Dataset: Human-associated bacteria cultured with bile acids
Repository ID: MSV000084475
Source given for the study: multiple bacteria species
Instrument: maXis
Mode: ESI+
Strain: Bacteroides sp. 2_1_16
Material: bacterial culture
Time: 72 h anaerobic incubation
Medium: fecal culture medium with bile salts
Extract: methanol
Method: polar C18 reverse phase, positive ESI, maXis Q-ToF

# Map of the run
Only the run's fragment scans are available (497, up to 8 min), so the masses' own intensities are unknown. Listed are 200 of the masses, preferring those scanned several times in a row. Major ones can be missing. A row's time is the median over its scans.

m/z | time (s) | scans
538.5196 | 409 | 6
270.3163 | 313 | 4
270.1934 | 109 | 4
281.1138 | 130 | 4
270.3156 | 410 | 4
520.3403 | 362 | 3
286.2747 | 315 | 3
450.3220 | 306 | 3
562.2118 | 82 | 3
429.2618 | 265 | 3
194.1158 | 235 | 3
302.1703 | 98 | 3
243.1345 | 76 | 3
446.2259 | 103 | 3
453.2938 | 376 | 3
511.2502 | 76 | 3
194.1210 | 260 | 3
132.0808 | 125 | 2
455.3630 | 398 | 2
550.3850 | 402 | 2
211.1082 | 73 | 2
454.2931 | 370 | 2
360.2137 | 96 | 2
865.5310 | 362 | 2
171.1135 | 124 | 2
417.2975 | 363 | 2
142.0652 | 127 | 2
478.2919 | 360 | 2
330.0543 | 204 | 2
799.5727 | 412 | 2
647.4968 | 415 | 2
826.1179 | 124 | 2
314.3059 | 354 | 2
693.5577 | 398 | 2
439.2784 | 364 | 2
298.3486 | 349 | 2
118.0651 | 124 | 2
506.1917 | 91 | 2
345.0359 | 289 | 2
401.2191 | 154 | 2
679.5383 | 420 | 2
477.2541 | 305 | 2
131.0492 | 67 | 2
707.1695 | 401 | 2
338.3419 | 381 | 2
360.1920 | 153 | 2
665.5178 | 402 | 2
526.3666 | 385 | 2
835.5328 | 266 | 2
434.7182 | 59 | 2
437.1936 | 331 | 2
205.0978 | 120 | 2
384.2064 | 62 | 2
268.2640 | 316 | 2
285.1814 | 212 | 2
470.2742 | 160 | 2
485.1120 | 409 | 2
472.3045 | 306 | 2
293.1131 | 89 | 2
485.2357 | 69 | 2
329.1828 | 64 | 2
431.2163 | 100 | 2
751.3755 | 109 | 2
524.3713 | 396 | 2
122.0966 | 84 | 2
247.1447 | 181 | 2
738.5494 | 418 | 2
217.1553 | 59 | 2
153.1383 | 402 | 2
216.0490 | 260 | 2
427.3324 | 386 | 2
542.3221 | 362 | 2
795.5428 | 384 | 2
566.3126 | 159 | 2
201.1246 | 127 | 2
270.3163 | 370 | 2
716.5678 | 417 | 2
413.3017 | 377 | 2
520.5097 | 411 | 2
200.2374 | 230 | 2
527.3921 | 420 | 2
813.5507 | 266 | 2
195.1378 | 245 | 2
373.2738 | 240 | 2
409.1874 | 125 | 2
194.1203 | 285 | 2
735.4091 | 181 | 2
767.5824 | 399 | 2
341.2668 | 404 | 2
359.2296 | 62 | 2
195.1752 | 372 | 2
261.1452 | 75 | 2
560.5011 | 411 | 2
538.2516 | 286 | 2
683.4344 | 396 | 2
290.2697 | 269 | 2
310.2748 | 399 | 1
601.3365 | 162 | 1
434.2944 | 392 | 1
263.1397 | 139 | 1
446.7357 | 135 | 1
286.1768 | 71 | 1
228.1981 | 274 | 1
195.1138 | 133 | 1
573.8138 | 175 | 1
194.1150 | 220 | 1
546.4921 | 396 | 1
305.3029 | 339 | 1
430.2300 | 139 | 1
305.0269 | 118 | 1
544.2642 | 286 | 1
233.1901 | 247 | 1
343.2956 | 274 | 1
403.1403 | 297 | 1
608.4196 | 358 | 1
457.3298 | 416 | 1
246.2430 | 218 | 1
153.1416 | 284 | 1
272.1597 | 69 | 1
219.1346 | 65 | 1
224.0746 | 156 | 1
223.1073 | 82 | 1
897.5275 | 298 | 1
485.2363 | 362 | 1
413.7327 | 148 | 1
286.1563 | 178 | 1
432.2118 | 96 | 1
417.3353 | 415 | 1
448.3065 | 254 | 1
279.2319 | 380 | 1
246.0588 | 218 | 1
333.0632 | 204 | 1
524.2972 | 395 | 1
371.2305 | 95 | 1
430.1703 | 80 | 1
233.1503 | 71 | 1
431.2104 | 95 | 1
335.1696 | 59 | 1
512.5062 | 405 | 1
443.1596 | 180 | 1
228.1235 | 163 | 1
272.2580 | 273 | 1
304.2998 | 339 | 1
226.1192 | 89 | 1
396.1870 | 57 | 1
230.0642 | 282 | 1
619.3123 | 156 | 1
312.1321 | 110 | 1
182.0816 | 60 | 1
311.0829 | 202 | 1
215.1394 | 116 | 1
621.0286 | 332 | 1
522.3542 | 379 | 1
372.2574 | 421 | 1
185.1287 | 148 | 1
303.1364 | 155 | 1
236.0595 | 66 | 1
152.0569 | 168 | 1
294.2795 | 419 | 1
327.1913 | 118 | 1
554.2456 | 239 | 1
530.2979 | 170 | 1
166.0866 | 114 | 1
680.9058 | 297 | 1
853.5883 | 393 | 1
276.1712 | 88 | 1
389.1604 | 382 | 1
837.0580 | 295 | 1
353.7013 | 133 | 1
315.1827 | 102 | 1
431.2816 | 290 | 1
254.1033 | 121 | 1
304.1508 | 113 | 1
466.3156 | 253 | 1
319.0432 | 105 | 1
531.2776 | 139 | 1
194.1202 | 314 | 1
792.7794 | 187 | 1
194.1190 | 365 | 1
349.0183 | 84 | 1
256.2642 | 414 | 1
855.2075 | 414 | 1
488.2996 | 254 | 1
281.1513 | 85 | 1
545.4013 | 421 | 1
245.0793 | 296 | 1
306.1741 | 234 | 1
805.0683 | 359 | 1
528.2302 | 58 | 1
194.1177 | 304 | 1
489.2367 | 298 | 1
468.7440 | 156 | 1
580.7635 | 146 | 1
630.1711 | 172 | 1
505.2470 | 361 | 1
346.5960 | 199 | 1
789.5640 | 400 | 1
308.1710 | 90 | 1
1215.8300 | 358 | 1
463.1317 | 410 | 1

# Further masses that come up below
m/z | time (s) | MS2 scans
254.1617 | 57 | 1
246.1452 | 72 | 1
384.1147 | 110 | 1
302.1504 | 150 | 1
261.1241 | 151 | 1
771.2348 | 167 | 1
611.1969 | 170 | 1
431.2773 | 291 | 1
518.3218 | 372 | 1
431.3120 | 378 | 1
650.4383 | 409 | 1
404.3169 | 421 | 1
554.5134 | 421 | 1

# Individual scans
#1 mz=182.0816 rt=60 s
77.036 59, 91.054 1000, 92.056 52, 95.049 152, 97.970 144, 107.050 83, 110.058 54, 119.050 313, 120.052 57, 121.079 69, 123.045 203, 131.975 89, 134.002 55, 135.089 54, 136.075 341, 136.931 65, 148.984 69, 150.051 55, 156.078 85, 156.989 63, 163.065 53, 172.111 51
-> Likely Tyrosine, NC(Cc1ccc(O)cc1)C(=O)O (C9H11NO3, [M+H]+). (p = 0.84). Class: Carboxylic acids and derivatives.
Structure candidates for C9H11NO3 [M+H]+, most likely first:
  Tyrosine, NC(Cc1ccc(O)cc1)C(=O)O (0.84)
  other (0.16)
Assigned peaks:
  136.075 C8H10NO+ tyrosine immonium
  123.045 C7H7O2+ (loss of C2H5NO)
  119.050 C8H7O+ (loss of CH5NO2)
  107.050 C7H7O+ hydroxybenzyl
  95.049 C6H7O+ (loss of C3H5NO2)
  91.054 C7H7+ benzyl/tropylium

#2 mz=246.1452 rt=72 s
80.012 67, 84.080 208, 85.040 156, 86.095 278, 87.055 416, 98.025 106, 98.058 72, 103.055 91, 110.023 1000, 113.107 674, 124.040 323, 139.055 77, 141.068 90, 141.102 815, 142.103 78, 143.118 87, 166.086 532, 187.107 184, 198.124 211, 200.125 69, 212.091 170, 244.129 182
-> Tentatively Asn-Leu, CC(C)CC(NC(=O)C(N)CC(N)=O)C(=O)O or a related isomer (C10H19N3O4, [M+H]+). (p = 0.61).
Assigned peaks:
  198.124 C9H16N3O2+ (loss of CH4O2)
  187.107 C8H15N2O3+ (loss of C2H5NO)
  166.086 C9H12NO2+
  143.118 C7H15N2O+
  141.102 C7H13N2O+
  124.040 C6H6NO2+
  113.107 C6H13N2+
  110.023 C5H4NO2+
  103.055 C8H7+
  87.055 C3H7N2O+
  85.040 C3H5N2O+
  84.080 C5H10N+
  80.012 C4H2NO+

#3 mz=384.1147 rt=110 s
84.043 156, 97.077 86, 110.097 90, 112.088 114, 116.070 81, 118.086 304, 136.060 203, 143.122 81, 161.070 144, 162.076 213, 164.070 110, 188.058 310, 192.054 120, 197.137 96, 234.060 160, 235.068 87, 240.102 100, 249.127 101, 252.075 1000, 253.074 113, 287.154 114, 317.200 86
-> Best structure, with high confidence: S-N6-succinyladenosine, O=C(O)CC(Nc1ncnc2c1ncn2C1OC(CO)C(O)C1O)C(=O)O (C14H17N5O8, [M+H]+). (p = 0.94).
Structure candidates for C14H17N5O8 [M+H]+, most likely first:
  S-N6-succinyladenosine, O=C(O)CC(Nc1ncnc2c1ncn2C1OC(CO)C(O)C1O)C(=O)O (0.94)
  other (0.06)
Assigned peaks:
  252.075 C11H12N2O5+•
  235.068 C6H11N4O6+
  234.060 C8H12NO7+
  192.054 C9H8N2O3+•
  188.058 C8H6N5O+
  164.070 C9H10NO2+
  162.076 C6H12NO4+
  161.070 C7H7N5+•
  136.060 C4H10NO4+
  118.086 C5H12NO2+
  116.070 C5H10NO2+
  112.088 C5H10N3+
  110.097 C7H12N+

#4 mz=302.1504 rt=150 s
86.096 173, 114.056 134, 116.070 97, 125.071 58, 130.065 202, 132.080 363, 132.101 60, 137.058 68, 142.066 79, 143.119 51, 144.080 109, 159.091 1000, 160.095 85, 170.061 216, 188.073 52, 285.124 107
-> [M+H]+ of C16H19N3O3; probably trp-pro, NC(Cc1c[nH]c2ccccc12)C(=O)N1CCCC1C(=O)O or a near isomer. (p = 0.77).
Assigned peaks:
  285.124 C16H17N2O3+ (loss of NH3)
  170.061 C11H8NO+
  159.091 C10H11N2+
  144.080 C10H10N+
  143.119 C7H15N2O+
  142.066 C10H8N+
  132.101 C6H14NO2+
  132.080 C9H10N+
  130.065 C9H8N+
  125.071 C6H9N2O+
  116.070 C5H10NO2+
  114.056 C5H8NO2+
  86.096 C5H12N+

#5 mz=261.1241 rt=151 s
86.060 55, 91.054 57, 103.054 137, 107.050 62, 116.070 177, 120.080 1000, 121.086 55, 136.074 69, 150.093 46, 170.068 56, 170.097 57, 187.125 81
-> Tentatively cyclo(Phe-4-Hyp), O=C1C(Cc2ccccc2)N=C(O)C2CC(O)CN12 (C14H16N2O3, [M+H]+). (p = 0.53).
Structure candidates for C14H16N2O3 [M+H]+, most likely first:
  cyclo(Phe-4-Hyp), O=C1C(Cc2ccccc2)N=C(O)C2CC(O)CN12 (0.53)
  cyclo(-L-Phe-D-6-Hyp), O=C1C(Cc2ccccc2)N=C(O)C2(O)CCCN12 (0.10)
  O=C1NC(Cc2ccccc2)C(=O)N2CCC(O)C12 (0.06)
  3S-hydroxylcyclo(S-Pro-S-Phe), O=C1NC(Cc2ccccc2)C(=O)N2C(O)CCC12 (0.04)
  other (0.27)
Assigned peaks:
  170.097 C12H12N+ (loss of C2H5NO3)
  120.080 C8H10N+
  116.070 C5H10NO2+
  107.050 C7H7O+
  103.054 C8H7+
  91.054 C7H7+
  86.060 C4H8NO+

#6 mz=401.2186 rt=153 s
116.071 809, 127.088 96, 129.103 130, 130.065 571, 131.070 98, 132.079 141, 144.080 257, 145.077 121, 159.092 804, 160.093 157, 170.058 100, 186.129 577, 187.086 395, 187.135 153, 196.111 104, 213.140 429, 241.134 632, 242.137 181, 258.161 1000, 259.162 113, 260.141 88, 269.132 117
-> [M+H]+ of C21H28N4O4; probably CC(C)C(NC(=O)C(N)Cc1c[nH]c2ccccc12)C(=O)N1CCCC1C(=O)O or a near isomer. (p = 0.73). Class: Carboxylic acids and derivatives.
Assigned peaks:
  258.161 C15H20N3O+
  241.134 C15H17N2O+
  196.111 C14H14N+
  187.086 C11H11N2O+
  159.092 C10H11N2+
  145.077 C9H9N2+
  144.080 C10H10N+
  130.065 C9H8N+
  129.103 C6H13N2O+
  116.071 C5H10NO2+

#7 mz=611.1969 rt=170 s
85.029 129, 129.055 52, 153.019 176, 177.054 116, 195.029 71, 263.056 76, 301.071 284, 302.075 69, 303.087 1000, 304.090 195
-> [M+H]+, C28H34O15, COc1ccc(C2CC(=O)c3c(O)cc(OC4OC(COC5OC(C)C(O)C(O)C5O)C(O)C(O)C4O)cc3O2)cc1O, Hesperidin [level 2] The spectrum does not separate it from Neohesperidin (COc1ccc(C2CC(=O)c3c(O)cc(OC4OC(CO)C(O)C(O)C4OC4OC(C)C(O)C(O)C4O)cc3O2)cc1O).
Assigned peaks:
  303.087 C16H15O6+
  301.071 C16H13O6+
  263.056 C13H11O6+
  195.029 C9H7O5+
  177.054 C10H9O3+
  153.019 C7H5O4+
  129.055 C6H9O3+
  85.029 C4H5O2+

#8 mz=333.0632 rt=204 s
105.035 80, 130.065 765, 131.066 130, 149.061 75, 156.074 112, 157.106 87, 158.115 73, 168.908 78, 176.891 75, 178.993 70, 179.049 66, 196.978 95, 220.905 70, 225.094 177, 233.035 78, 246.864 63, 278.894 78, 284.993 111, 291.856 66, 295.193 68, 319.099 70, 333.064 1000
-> [M+Na]+ of C12H14N4O4S; probably Sulfadimethoxine, COc1cc(NS(=O)(=O)c2ccc(N)cc2)nc(OC)n1 or a near isomer. Another ion of the same compound would help confirm this. (p = 0.82).
Assigned peaks:
  333.064 C12H14N4NaO4S+ precursor
  179.049 C5H11N2O3S+
  130.065 C9H8N+

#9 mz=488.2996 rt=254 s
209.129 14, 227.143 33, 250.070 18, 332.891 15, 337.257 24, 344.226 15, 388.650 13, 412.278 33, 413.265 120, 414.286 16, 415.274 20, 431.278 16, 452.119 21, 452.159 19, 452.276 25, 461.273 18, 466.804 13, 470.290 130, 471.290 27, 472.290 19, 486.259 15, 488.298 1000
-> Tentatively glycocholic acid, CC(CCC(=O)NCC(=O)O)C1CCC2C3C(O)CC4CC(O)CCC4(C)C3CC(O)C12C or a related isomer (C26H43NO6, [M+Na]+). (p = 0.70). Class: Steroids and steroid derivatives.
Structure candidates for C26H43NO6 [M+Na]+, most likely first:
  glycocholic acid, CC(CCC(=O)NCC(=O)O)C1CCC2C3C(O)CC4CC(O)CCC4(C)C3CC(O)C12C (0.11)
  CC(CCC(=O)NCC(=O)O)C1CCC2C3CC(O)C4CC(O)CCC4(C)C3CC(O)C12C (0.05)
  CNC(=O)OC1CCC2(C)C(C1)CC(O)C1C2CC(O)C2(C)C(C(C)CCC(=O)O)CCC12 (0.05)
  CC(CCC(=O)NCC(=O)O)C1CCC2C3(O)CCC4CC(O)CCC4(C)C3CC(O)C12C (0.03)
  other (0.76)
Assigned peaks:
  488.298 C26H43NNaO6+ precursor
  470.290 C26H41NNaO5+ (loss of H2O)
  461.273 C24H40NNaO6+•
  415.274 C25H37NO4+•
  414.286 C22H40NO6+ (loss of C4H3Na)
  413.265 C24H38NaO4+ (loss of C2H5NO2)
  337.257 C17H37O6+
  250.070 C10H13NNaO5+
  227.143 C16H19O+

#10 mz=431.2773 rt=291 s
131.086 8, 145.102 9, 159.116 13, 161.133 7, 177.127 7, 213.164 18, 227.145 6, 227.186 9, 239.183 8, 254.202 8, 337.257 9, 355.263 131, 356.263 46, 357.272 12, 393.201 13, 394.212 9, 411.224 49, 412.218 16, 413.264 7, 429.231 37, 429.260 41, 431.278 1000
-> [M+Na]+ of C24H40O5: cholic acid, CC(CCC(=O)O)C1CCC2C3C(O)CC4CC(O)CCC4(C)C3CC(O)C12C, or an isomer much like it.

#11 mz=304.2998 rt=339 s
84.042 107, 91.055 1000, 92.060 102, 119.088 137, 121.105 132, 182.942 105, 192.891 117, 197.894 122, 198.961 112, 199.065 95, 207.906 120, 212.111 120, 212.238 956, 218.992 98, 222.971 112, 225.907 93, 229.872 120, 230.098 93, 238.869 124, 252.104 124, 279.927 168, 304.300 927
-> Tentatively Benzododecinium, CCCCCCCCCCCC[N+](C)(C)Cc1ccccc1 or a related isomer (C21H38N, [M]+). (p = 0.58). Class: Benzene and substituted derivatives.
Assigned peaks:
  304.300 C21H38N+ precursor
  212.238 C14H30N+ (loss of C7H8)
  91.055 C7H7+

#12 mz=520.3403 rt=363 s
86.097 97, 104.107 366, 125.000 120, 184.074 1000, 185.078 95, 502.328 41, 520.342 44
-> Lipid: LPC 18:2 (C26H50NO7P, [M+H]+).
Assigned peaks:
  520.342 C26H51NO7P+ precursor
  502.328 C26H49NO6P+ (loss of H2O)
  184.074 C5H15NO4P+
  125.000 C2H6O4P+
  104.107 C5H14NO+
  86.097 C5H12N+

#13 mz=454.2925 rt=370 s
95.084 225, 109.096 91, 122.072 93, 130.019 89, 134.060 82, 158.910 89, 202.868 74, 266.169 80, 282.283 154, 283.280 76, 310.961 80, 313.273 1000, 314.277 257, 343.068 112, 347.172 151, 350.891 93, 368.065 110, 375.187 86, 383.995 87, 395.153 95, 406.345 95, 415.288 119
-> [M+H]+ of LPE 16:0, C21H44NO7P (rule-based lipid annotation). Branching and the place of the chain on the backbone are not determined.
Assigned peaks:
  313.273 C19H37O3+
  134.060 C8H8NO+

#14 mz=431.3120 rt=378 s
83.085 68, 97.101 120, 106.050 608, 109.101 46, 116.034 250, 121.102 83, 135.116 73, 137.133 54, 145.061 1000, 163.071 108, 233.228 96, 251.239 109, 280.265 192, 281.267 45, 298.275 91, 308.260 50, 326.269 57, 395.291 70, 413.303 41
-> Tentatively N-3-hydroxy-13-methyl-hexadecanoyl glycyl-serine, CC(C)CCCCCCCCCCCC(O)CC(=O)NCC(=O)NC(CO)C(=O)O or a related isomer (C22H42N2O6, [M+H]+). (p = 0.64). Class: Carboxylic acids and derivatives.
Assigned peaks:
  413.303 C22H41N2O5+ (loss of H2O)
  395.291 C22H39N2O4+ (loss of 2 H2O)
  326.269 C19H36NO3+
  308.260 C19H34NO2+
  298.275 C18H36NO2+
  233.228 C17H29+
  163.071 C5H11N2O4+
  145.061 C5H9N2O3+
  137.133 C10H17+
  135.116 C10H15+
  121.102 C9H13+
  116.034 C4H6NO3+
  109.101 C8H13+
  106.050 C3H8NO3+
  97.101 C7H13+
  83.085 C6H11+

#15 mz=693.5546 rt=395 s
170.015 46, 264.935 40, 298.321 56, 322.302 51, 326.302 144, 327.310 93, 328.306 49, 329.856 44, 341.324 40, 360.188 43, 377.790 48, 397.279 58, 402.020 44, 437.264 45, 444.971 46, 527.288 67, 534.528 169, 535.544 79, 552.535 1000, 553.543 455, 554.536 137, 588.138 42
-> Probably PE-Cer 35:0;O3, C37H77N2O7P, as [M+H]+. (p = 0.86).
Assigned peaks:
  552.535 C35H70NO3+
  535.544 C36H71O2+
  534.528 C35H68NO2+
  437.264 C21H42O7P+

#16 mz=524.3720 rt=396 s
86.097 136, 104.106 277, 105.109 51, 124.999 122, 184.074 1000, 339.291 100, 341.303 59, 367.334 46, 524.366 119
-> C26H54NO7P, [M+H]+: LPC 18:0 or an isomer (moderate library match).
Assigned peaks:
  524.366 C26H55NO7P+ precursor
  184.074 C5H15NO4P+
  124.999 C2H6O4P+
  104.106 C5H14NO+
  86.097 C5H12N+

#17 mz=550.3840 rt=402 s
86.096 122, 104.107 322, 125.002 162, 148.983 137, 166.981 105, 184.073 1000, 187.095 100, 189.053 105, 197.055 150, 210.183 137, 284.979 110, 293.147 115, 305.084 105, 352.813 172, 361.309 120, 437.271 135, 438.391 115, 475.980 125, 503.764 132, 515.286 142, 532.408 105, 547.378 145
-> [M+H]+ of LPC 20:1, C28H56NO7P (rule-based lipid annotation).
Assigned peaks:
  189.053 C4H14O6P+
  184.073 C5H15NO4P+
  104.107 C5H14NO+
  86.096 C5H12N+

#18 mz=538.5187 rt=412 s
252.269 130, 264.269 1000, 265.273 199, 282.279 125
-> Lipid: Cer 18:1;O2/16:0 (C34H67NO3, [M+H]+).
Assigned peaks:
  282.279 C18H36NO+
  264.269 C18H34N+
  252.269 C17H34N+

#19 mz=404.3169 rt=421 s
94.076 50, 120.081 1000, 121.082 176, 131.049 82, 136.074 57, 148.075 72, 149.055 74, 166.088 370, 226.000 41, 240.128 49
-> Tentatively Phe-C16:0, CCCCCCCCCCCCCCCC(=O)NC(Cc1ccccc1)C(=O)O or a related isomer (C25H41NO3, [M+H]+). This scan alone may not settle the call. (p = 0.69).
Structure candidates for C25H41NO3 [M+H]+, most likely first:
  Phe-C16:0, CCCCCCCCCCCCCCCC(=O)NC(Cc1ccccc1)C(=O)O (0.46)
  other (0.54)
Assigned peaks:
  148.075 C9H10NO+
  131.049 C9H7O+
  120.081 C8H10N+

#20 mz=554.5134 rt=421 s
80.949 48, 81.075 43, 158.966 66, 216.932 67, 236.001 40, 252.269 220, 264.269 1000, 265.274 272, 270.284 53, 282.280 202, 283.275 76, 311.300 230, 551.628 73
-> Probably Cer 34:1;O3, C34H67NO4, as [M+H]+. (p = 0.76).
Assigned peaks:
  282.280 C18H36NO+
  264.269 C18H34N+
  252.269 C17H34N+

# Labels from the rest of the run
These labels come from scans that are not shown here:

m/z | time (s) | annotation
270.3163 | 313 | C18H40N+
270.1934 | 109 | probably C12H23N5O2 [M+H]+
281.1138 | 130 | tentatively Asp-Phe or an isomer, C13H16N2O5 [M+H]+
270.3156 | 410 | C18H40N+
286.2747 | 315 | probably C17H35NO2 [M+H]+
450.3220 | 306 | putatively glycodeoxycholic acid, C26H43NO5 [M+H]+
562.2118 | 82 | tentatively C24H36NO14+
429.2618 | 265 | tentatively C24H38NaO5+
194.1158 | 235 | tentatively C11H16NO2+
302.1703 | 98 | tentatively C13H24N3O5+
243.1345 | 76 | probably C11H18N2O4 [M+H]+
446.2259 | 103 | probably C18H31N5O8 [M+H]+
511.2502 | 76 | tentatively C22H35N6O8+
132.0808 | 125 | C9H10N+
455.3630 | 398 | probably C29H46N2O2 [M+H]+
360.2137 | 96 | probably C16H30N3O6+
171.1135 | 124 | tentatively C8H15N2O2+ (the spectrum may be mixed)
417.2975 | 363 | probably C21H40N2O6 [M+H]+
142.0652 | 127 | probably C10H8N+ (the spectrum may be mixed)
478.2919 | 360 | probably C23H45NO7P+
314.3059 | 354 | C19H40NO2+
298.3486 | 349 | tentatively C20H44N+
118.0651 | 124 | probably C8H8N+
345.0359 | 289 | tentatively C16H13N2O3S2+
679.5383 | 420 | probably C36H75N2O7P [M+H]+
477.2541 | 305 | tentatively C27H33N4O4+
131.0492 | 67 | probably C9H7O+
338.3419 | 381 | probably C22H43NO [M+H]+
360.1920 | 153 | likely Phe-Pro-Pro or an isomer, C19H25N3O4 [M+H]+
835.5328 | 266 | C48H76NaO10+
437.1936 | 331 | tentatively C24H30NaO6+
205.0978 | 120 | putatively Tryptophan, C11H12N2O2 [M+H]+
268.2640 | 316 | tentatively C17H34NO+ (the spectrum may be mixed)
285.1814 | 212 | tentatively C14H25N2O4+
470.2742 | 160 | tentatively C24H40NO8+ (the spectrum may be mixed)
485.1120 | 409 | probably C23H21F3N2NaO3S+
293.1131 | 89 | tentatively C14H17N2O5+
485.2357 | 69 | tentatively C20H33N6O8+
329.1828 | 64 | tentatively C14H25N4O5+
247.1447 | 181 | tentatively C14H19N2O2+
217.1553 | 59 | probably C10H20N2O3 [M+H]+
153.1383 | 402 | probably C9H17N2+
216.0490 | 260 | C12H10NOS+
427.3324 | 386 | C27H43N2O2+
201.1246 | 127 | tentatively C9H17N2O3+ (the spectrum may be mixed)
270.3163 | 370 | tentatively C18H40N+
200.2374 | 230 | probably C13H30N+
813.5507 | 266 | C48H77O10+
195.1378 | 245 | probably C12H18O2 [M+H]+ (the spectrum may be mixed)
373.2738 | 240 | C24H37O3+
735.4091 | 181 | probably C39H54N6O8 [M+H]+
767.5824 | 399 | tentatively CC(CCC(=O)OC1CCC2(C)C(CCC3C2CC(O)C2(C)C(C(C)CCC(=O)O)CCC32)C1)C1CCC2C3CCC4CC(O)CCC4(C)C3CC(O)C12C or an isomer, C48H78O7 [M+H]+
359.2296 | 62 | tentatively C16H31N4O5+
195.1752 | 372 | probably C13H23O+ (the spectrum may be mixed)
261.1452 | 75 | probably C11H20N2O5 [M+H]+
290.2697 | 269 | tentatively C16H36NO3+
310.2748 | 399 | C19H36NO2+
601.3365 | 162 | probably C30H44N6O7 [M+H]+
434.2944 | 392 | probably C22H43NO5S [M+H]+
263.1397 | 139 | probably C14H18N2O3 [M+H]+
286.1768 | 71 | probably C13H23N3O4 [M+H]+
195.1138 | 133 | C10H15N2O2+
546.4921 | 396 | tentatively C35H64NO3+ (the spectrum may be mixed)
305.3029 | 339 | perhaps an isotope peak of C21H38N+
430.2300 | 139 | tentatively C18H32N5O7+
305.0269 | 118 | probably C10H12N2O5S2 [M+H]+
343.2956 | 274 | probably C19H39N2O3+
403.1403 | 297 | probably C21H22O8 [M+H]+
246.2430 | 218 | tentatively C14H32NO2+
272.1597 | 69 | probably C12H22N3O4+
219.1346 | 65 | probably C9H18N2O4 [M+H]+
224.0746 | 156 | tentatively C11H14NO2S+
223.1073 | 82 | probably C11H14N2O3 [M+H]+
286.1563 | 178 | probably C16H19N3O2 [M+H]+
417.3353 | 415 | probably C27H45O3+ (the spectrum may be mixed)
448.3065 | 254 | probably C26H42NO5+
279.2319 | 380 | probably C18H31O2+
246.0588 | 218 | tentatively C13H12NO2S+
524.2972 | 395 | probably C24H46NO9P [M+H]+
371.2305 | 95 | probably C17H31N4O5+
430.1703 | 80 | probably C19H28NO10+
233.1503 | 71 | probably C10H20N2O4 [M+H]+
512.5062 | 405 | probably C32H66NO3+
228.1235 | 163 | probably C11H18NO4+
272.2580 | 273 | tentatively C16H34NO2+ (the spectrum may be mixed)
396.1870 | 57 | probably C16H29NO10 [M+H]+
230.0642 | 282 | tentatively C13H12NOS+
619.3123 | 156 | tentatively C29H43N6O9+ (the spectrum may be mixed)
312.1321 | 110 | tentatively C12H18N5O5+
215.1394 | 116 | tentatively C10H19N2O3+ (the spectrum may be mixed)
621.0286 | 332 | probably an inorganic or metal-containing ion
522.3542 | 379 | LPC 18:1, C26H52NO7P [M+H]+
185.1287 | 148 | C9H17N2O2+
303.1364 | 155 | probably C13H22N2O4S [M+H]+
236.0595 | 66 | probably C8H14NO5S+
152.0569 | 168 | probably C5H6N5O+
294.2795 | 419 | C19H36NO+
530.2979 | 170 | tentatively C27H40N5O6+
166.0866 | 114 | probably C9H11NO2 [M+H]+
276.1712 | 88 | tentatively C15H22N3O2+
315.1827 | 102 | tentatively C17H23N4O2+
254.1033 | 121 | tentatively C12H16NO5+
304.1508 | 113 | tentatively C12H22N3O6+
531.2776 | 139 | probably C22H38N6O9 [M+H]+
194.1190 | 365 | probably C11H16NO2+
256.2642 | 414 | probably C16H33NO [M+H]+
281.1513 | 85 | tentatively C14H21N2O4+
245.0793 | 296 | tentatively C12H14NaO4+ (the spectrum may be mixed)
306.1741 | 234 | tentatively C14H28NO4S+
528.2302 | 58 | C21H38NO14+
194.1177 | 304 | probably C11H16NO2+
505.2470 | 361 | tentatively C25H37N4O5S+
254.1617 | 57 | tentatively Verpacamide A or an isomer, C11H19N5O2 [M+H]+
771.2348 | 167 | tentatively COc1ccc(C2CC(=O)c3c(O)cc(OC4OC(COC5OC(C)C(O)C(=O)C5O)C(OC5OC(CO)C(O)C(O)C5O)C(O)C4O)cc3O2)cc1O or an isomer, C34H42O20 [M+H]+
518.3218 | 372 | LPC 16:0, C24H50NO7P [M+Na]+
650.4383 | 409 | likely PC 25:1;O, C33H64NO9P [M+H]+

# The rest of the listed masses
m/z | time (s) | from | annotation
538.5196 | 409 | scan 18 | Cer 18:1;O2/16:0, C34H67NO3 [M+H]+
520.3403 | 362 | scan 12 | LPC 18:2, C26H50NO7P [M+H]+
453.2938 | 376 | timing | probably [M+Na]+ of the molecule that gives 431.3120 (C22H42N2O6)
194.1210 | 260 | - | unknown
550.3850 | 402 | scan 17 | LPC 20:1, C28H56NO7P [M+H]+
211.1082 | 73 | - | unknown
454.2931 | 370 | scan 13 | LPE 16:0, C21H44NO7P [M+H]+
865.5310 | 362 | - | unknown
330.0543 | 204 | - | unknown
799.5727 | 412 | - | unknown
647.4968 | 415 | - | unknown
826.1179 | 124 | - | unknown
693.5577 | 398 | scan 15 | likely PE-Cer 35:0;O3, C37H77N2O7P [M+H]+
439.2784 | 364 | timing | probably [M+Na]+ of the molecule that gives 417.2975 (C21H40N2O6)
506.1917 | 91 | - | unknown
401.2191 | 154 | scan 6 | likely CC(C)C(NC(=O)C(N)Cc1c[nH]c2ccccc12)C(=O)N1CCCC1C(=O)O or an isomer, C21H28N4O4 [M+H]+
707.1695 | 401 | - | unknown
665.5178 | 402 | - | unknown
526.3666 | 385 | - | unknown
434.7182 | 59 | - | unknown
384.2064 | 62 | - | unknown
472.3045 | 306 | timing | probably [M+Na]+ of the molecule that gives 450.3220 (putatively glycodeoxycholic acid)
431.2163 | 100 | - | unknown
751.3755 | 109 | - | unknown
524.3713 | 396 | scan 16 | tentatively LPC 18:0 or an isomer, C26H54NO7P [M+H]+
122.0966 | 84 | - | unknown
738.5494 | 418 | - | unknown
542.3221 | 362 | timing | probably [M+Na]+ of the molecule that gives 520.3403 (LPC 18:2)
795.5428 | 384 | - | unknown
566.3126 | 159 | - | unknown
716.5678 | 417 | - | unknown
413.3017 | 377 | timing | probably [M+H-H2O]+ of the molecule that gives 431.3120 (C22H42N2O6)
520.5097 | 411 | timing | probably [M+H-H2O]+ of the molecule that gives 538.5196 (Cer 18:1;O2/16:0)
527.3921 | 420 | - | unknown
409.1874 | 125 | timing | probably [2M+H]+ of the molecule that gives 205.0978 (putatively Tryptophan)
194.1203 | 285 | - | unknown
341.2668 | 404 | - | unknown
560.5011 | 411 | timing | probably [M+Na]+ of the molecule that gives 538.5196 (Cer 18:1;O2/16:0)
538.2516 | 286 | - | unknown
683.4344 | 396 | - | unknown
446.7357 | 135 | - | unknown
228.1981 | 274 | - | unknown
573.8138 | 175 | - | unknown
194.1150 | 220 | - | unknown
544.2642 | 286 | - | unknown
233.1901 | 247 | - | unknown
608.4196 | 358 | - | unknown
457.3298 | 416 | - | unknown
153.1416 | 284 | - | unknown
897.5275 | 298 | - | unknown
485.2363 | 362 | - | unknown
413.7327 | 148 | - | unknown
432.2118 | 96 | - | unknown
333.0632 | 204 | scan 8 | likely Sulfadimethoxine or an isomer, C12H14N4O4S [M+Na]+, often an added standard
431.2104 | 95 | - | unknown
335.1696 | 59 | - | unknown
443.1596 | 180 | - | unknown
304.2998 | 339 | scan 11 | tentatively Benzododecinium or an isomer, C21H38N [M]+, usually a lab contaminant
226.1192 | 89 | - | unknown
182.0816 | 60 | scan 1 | likely Tyrosine, C9H11NO3 [M+H]+
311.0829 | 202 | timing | probably [M+H]+ of the molecule that gives 333.0632 (likely Sulfadimethoxine or an isomer), often an added standard
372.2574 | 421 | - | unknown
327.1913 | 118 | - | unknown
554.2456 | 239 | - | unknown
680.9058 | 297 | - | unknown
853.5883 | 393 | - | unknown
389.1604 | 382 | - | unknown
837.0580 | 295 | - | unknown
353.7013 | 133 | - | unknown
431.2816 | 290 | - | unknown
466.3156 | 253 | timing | probably [M+H]+ of the molecule that gives 488.2996 (tentatively glycocholic acid or an isomer)
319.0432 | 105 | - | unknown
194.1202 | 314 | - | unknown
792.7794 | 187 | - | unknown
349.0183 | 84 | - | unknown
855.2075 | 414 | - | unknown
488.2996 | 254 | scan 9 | tentatively glycocholic acid or an isomer, C26H43NO6 [M+Na]+
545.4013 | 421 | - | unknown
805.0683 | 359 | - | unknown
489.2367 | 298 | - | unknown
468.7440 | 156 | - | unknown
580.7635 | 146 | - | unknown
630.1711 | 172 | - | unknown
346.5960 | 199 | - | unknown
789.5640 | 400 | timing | probably [M+Na]+ of the molecule that gives 767.5824 (C48H78O7)
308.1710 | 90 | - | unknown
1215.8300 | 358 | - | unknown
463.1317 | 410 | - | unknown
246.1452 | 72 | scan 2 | tentatively Asn-Leu or an isomer, C10H19N3O4 [M+H]+
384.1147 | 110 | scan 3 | S-N6-succinyladenosine, C14H17N5O8 [M+H]+
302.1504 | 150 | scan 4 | likely trp-pro or an isomer, C16H19N3O3 [M+H]+
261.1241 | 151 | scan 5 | tentatively cyclo(Phe-4-Hyp), C14H16N2O3 [M+H]+
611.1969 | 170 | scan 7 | putatively Hesperidin or an isomer, C28H34O15 [M+H]+
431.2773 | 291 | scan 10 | likely cholic acid or an isomer, C24H40O5 [M+Na]+
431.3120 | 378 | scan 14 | tentatively N-3-hydroxy-13-methyl-hexadecanoyl glycyl-serine or an isomer, C22H42N2O6 [M+H]+
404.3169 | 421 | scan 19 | tentatively Phe-C16:0 or an isomer, C25H41NO3 [M+H]+
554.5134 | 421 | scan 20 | likely Cer 34:1;O3, C34H67NO4 [M+H]+

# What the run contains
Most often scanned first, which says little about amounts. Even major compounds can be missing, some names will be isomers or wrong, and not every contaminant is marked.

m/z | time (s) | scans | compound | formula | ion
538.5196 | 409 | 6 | Cer 18:1;O2/16:0 | C34H67NO3 | [M+H]+
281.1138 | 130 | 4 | tentatively Asp-Phe or an isomer | C13H16N2O5 | [M+H]+
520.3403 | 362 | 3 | LPC 18:2 | C26H50NO7P | [M+H]+
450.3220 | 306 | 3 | putatively glycodeoxycholic acid | C26H43NO5 | [M+H]+
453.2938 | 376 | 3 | tentatively N-3-hydroxy-13-methyl-hexadecanoyl glycyl-serine or an isomer | C22H42N2O6 | probably [M+Na]+
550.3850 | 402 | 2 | LPC 20:1 | C28H56NO7P | [M+H]+
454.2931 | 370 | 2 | LPE 16:0 | C21H44NO7P | [M+H]+
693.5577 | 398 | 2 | likely PE-Cer 35:0;O3 | C37H77N2O7P | [M+H]+
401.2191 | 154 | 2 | likely CC(C)C(NC(=O)C(N)Cc1c[nH]c2ccccc12)C(=O)N1CCCC1C(=O)O or an isomer | C21H28N4O4 | [M+H]+
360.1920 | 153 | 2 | likely Phe-Pro-Pro or an isomer | C19H25N3O4 | [M+H]+
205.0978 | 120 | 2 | putatively Tryptophan | C11H12N2O2 | [M+H]+
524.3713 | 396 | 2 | tentatively LPC 18:0 or an isomer | C26H54NO7P | [M+H]+
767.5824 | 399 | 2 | tentatively CC(CCC(=O)OC1CCC2(C)C(CCC3C2CC(O)C2(C)C(C(C)CCC(=O)O)CCC32)C1)C1CCC2C3CCC4CC(O)CCC4(C)C3CC(O)C12C or an isomer | C48H78O7 | [M+H]+
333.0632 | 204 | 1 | likely Sulfadimethoxine or an isomer, often an added standard | C12H14N4O4S | [M+Na]+
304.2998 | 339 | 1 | tentatively Benzododecinium or an isomer, usually a lab contaminant | C21H38N | [M]+
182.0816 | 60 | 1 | likely Tyrosine | C9H11NO3 | [M+H]+
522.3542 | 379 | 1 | LPC 18:1 | C26H52NO7P | [M+H]+
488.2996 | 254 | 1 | tentatively glycocholic acid or an isomer | C26H43NO6 | [M+Na]+
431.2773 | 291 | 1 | likely cholic acid or an isomer | C24H40O5 | [M+Na]+
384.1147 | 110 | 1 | S-N6-succinyladenosine | C14H17N5O8 | [M+H]+
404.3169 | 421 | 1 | tentatively Phe-C16:0 or an isomer | C25H41NO3 | [M+H]+
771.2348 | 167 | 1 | tentatively COc1ccc(C2CC(=O)c3c(O)cc(OC4OC(COC5OC(C)C(O)C(=O)C5O)C(OC5OC(CO)C(O)C(O)C5O)C(O)C4O)cc3O2)cc1O or an isomer | C34H42O20 | [M+H]+
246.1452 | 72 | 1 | tentatively Asn-Leu or an isomer | C10H19N3O4 | [M+H]+
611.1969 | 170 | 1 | putatively Hesperidin or an isomer | C28H34O15 | [M+H]+
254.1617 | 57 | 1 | tentatively Verpacamide A or an isomer | C11H19N5O2 | [M+H]+
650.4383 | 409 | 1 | likely PC 25:1;O | C33H64NO9P | [M+H]+
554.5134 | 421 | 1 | likely Cer 34:1;O3 | C34H67NO4 | [M+H]+
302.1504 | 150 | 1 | likely trp-pro or an isomer | C16H19N3O3 | [M+H]+
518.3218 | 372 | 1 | LPC 16:0 | C24H50NO7P | [M+Na]+
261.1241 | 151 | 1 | tentatively cyclo(Phe-4-Hyp) | C14H16N2O3 | [M+H]+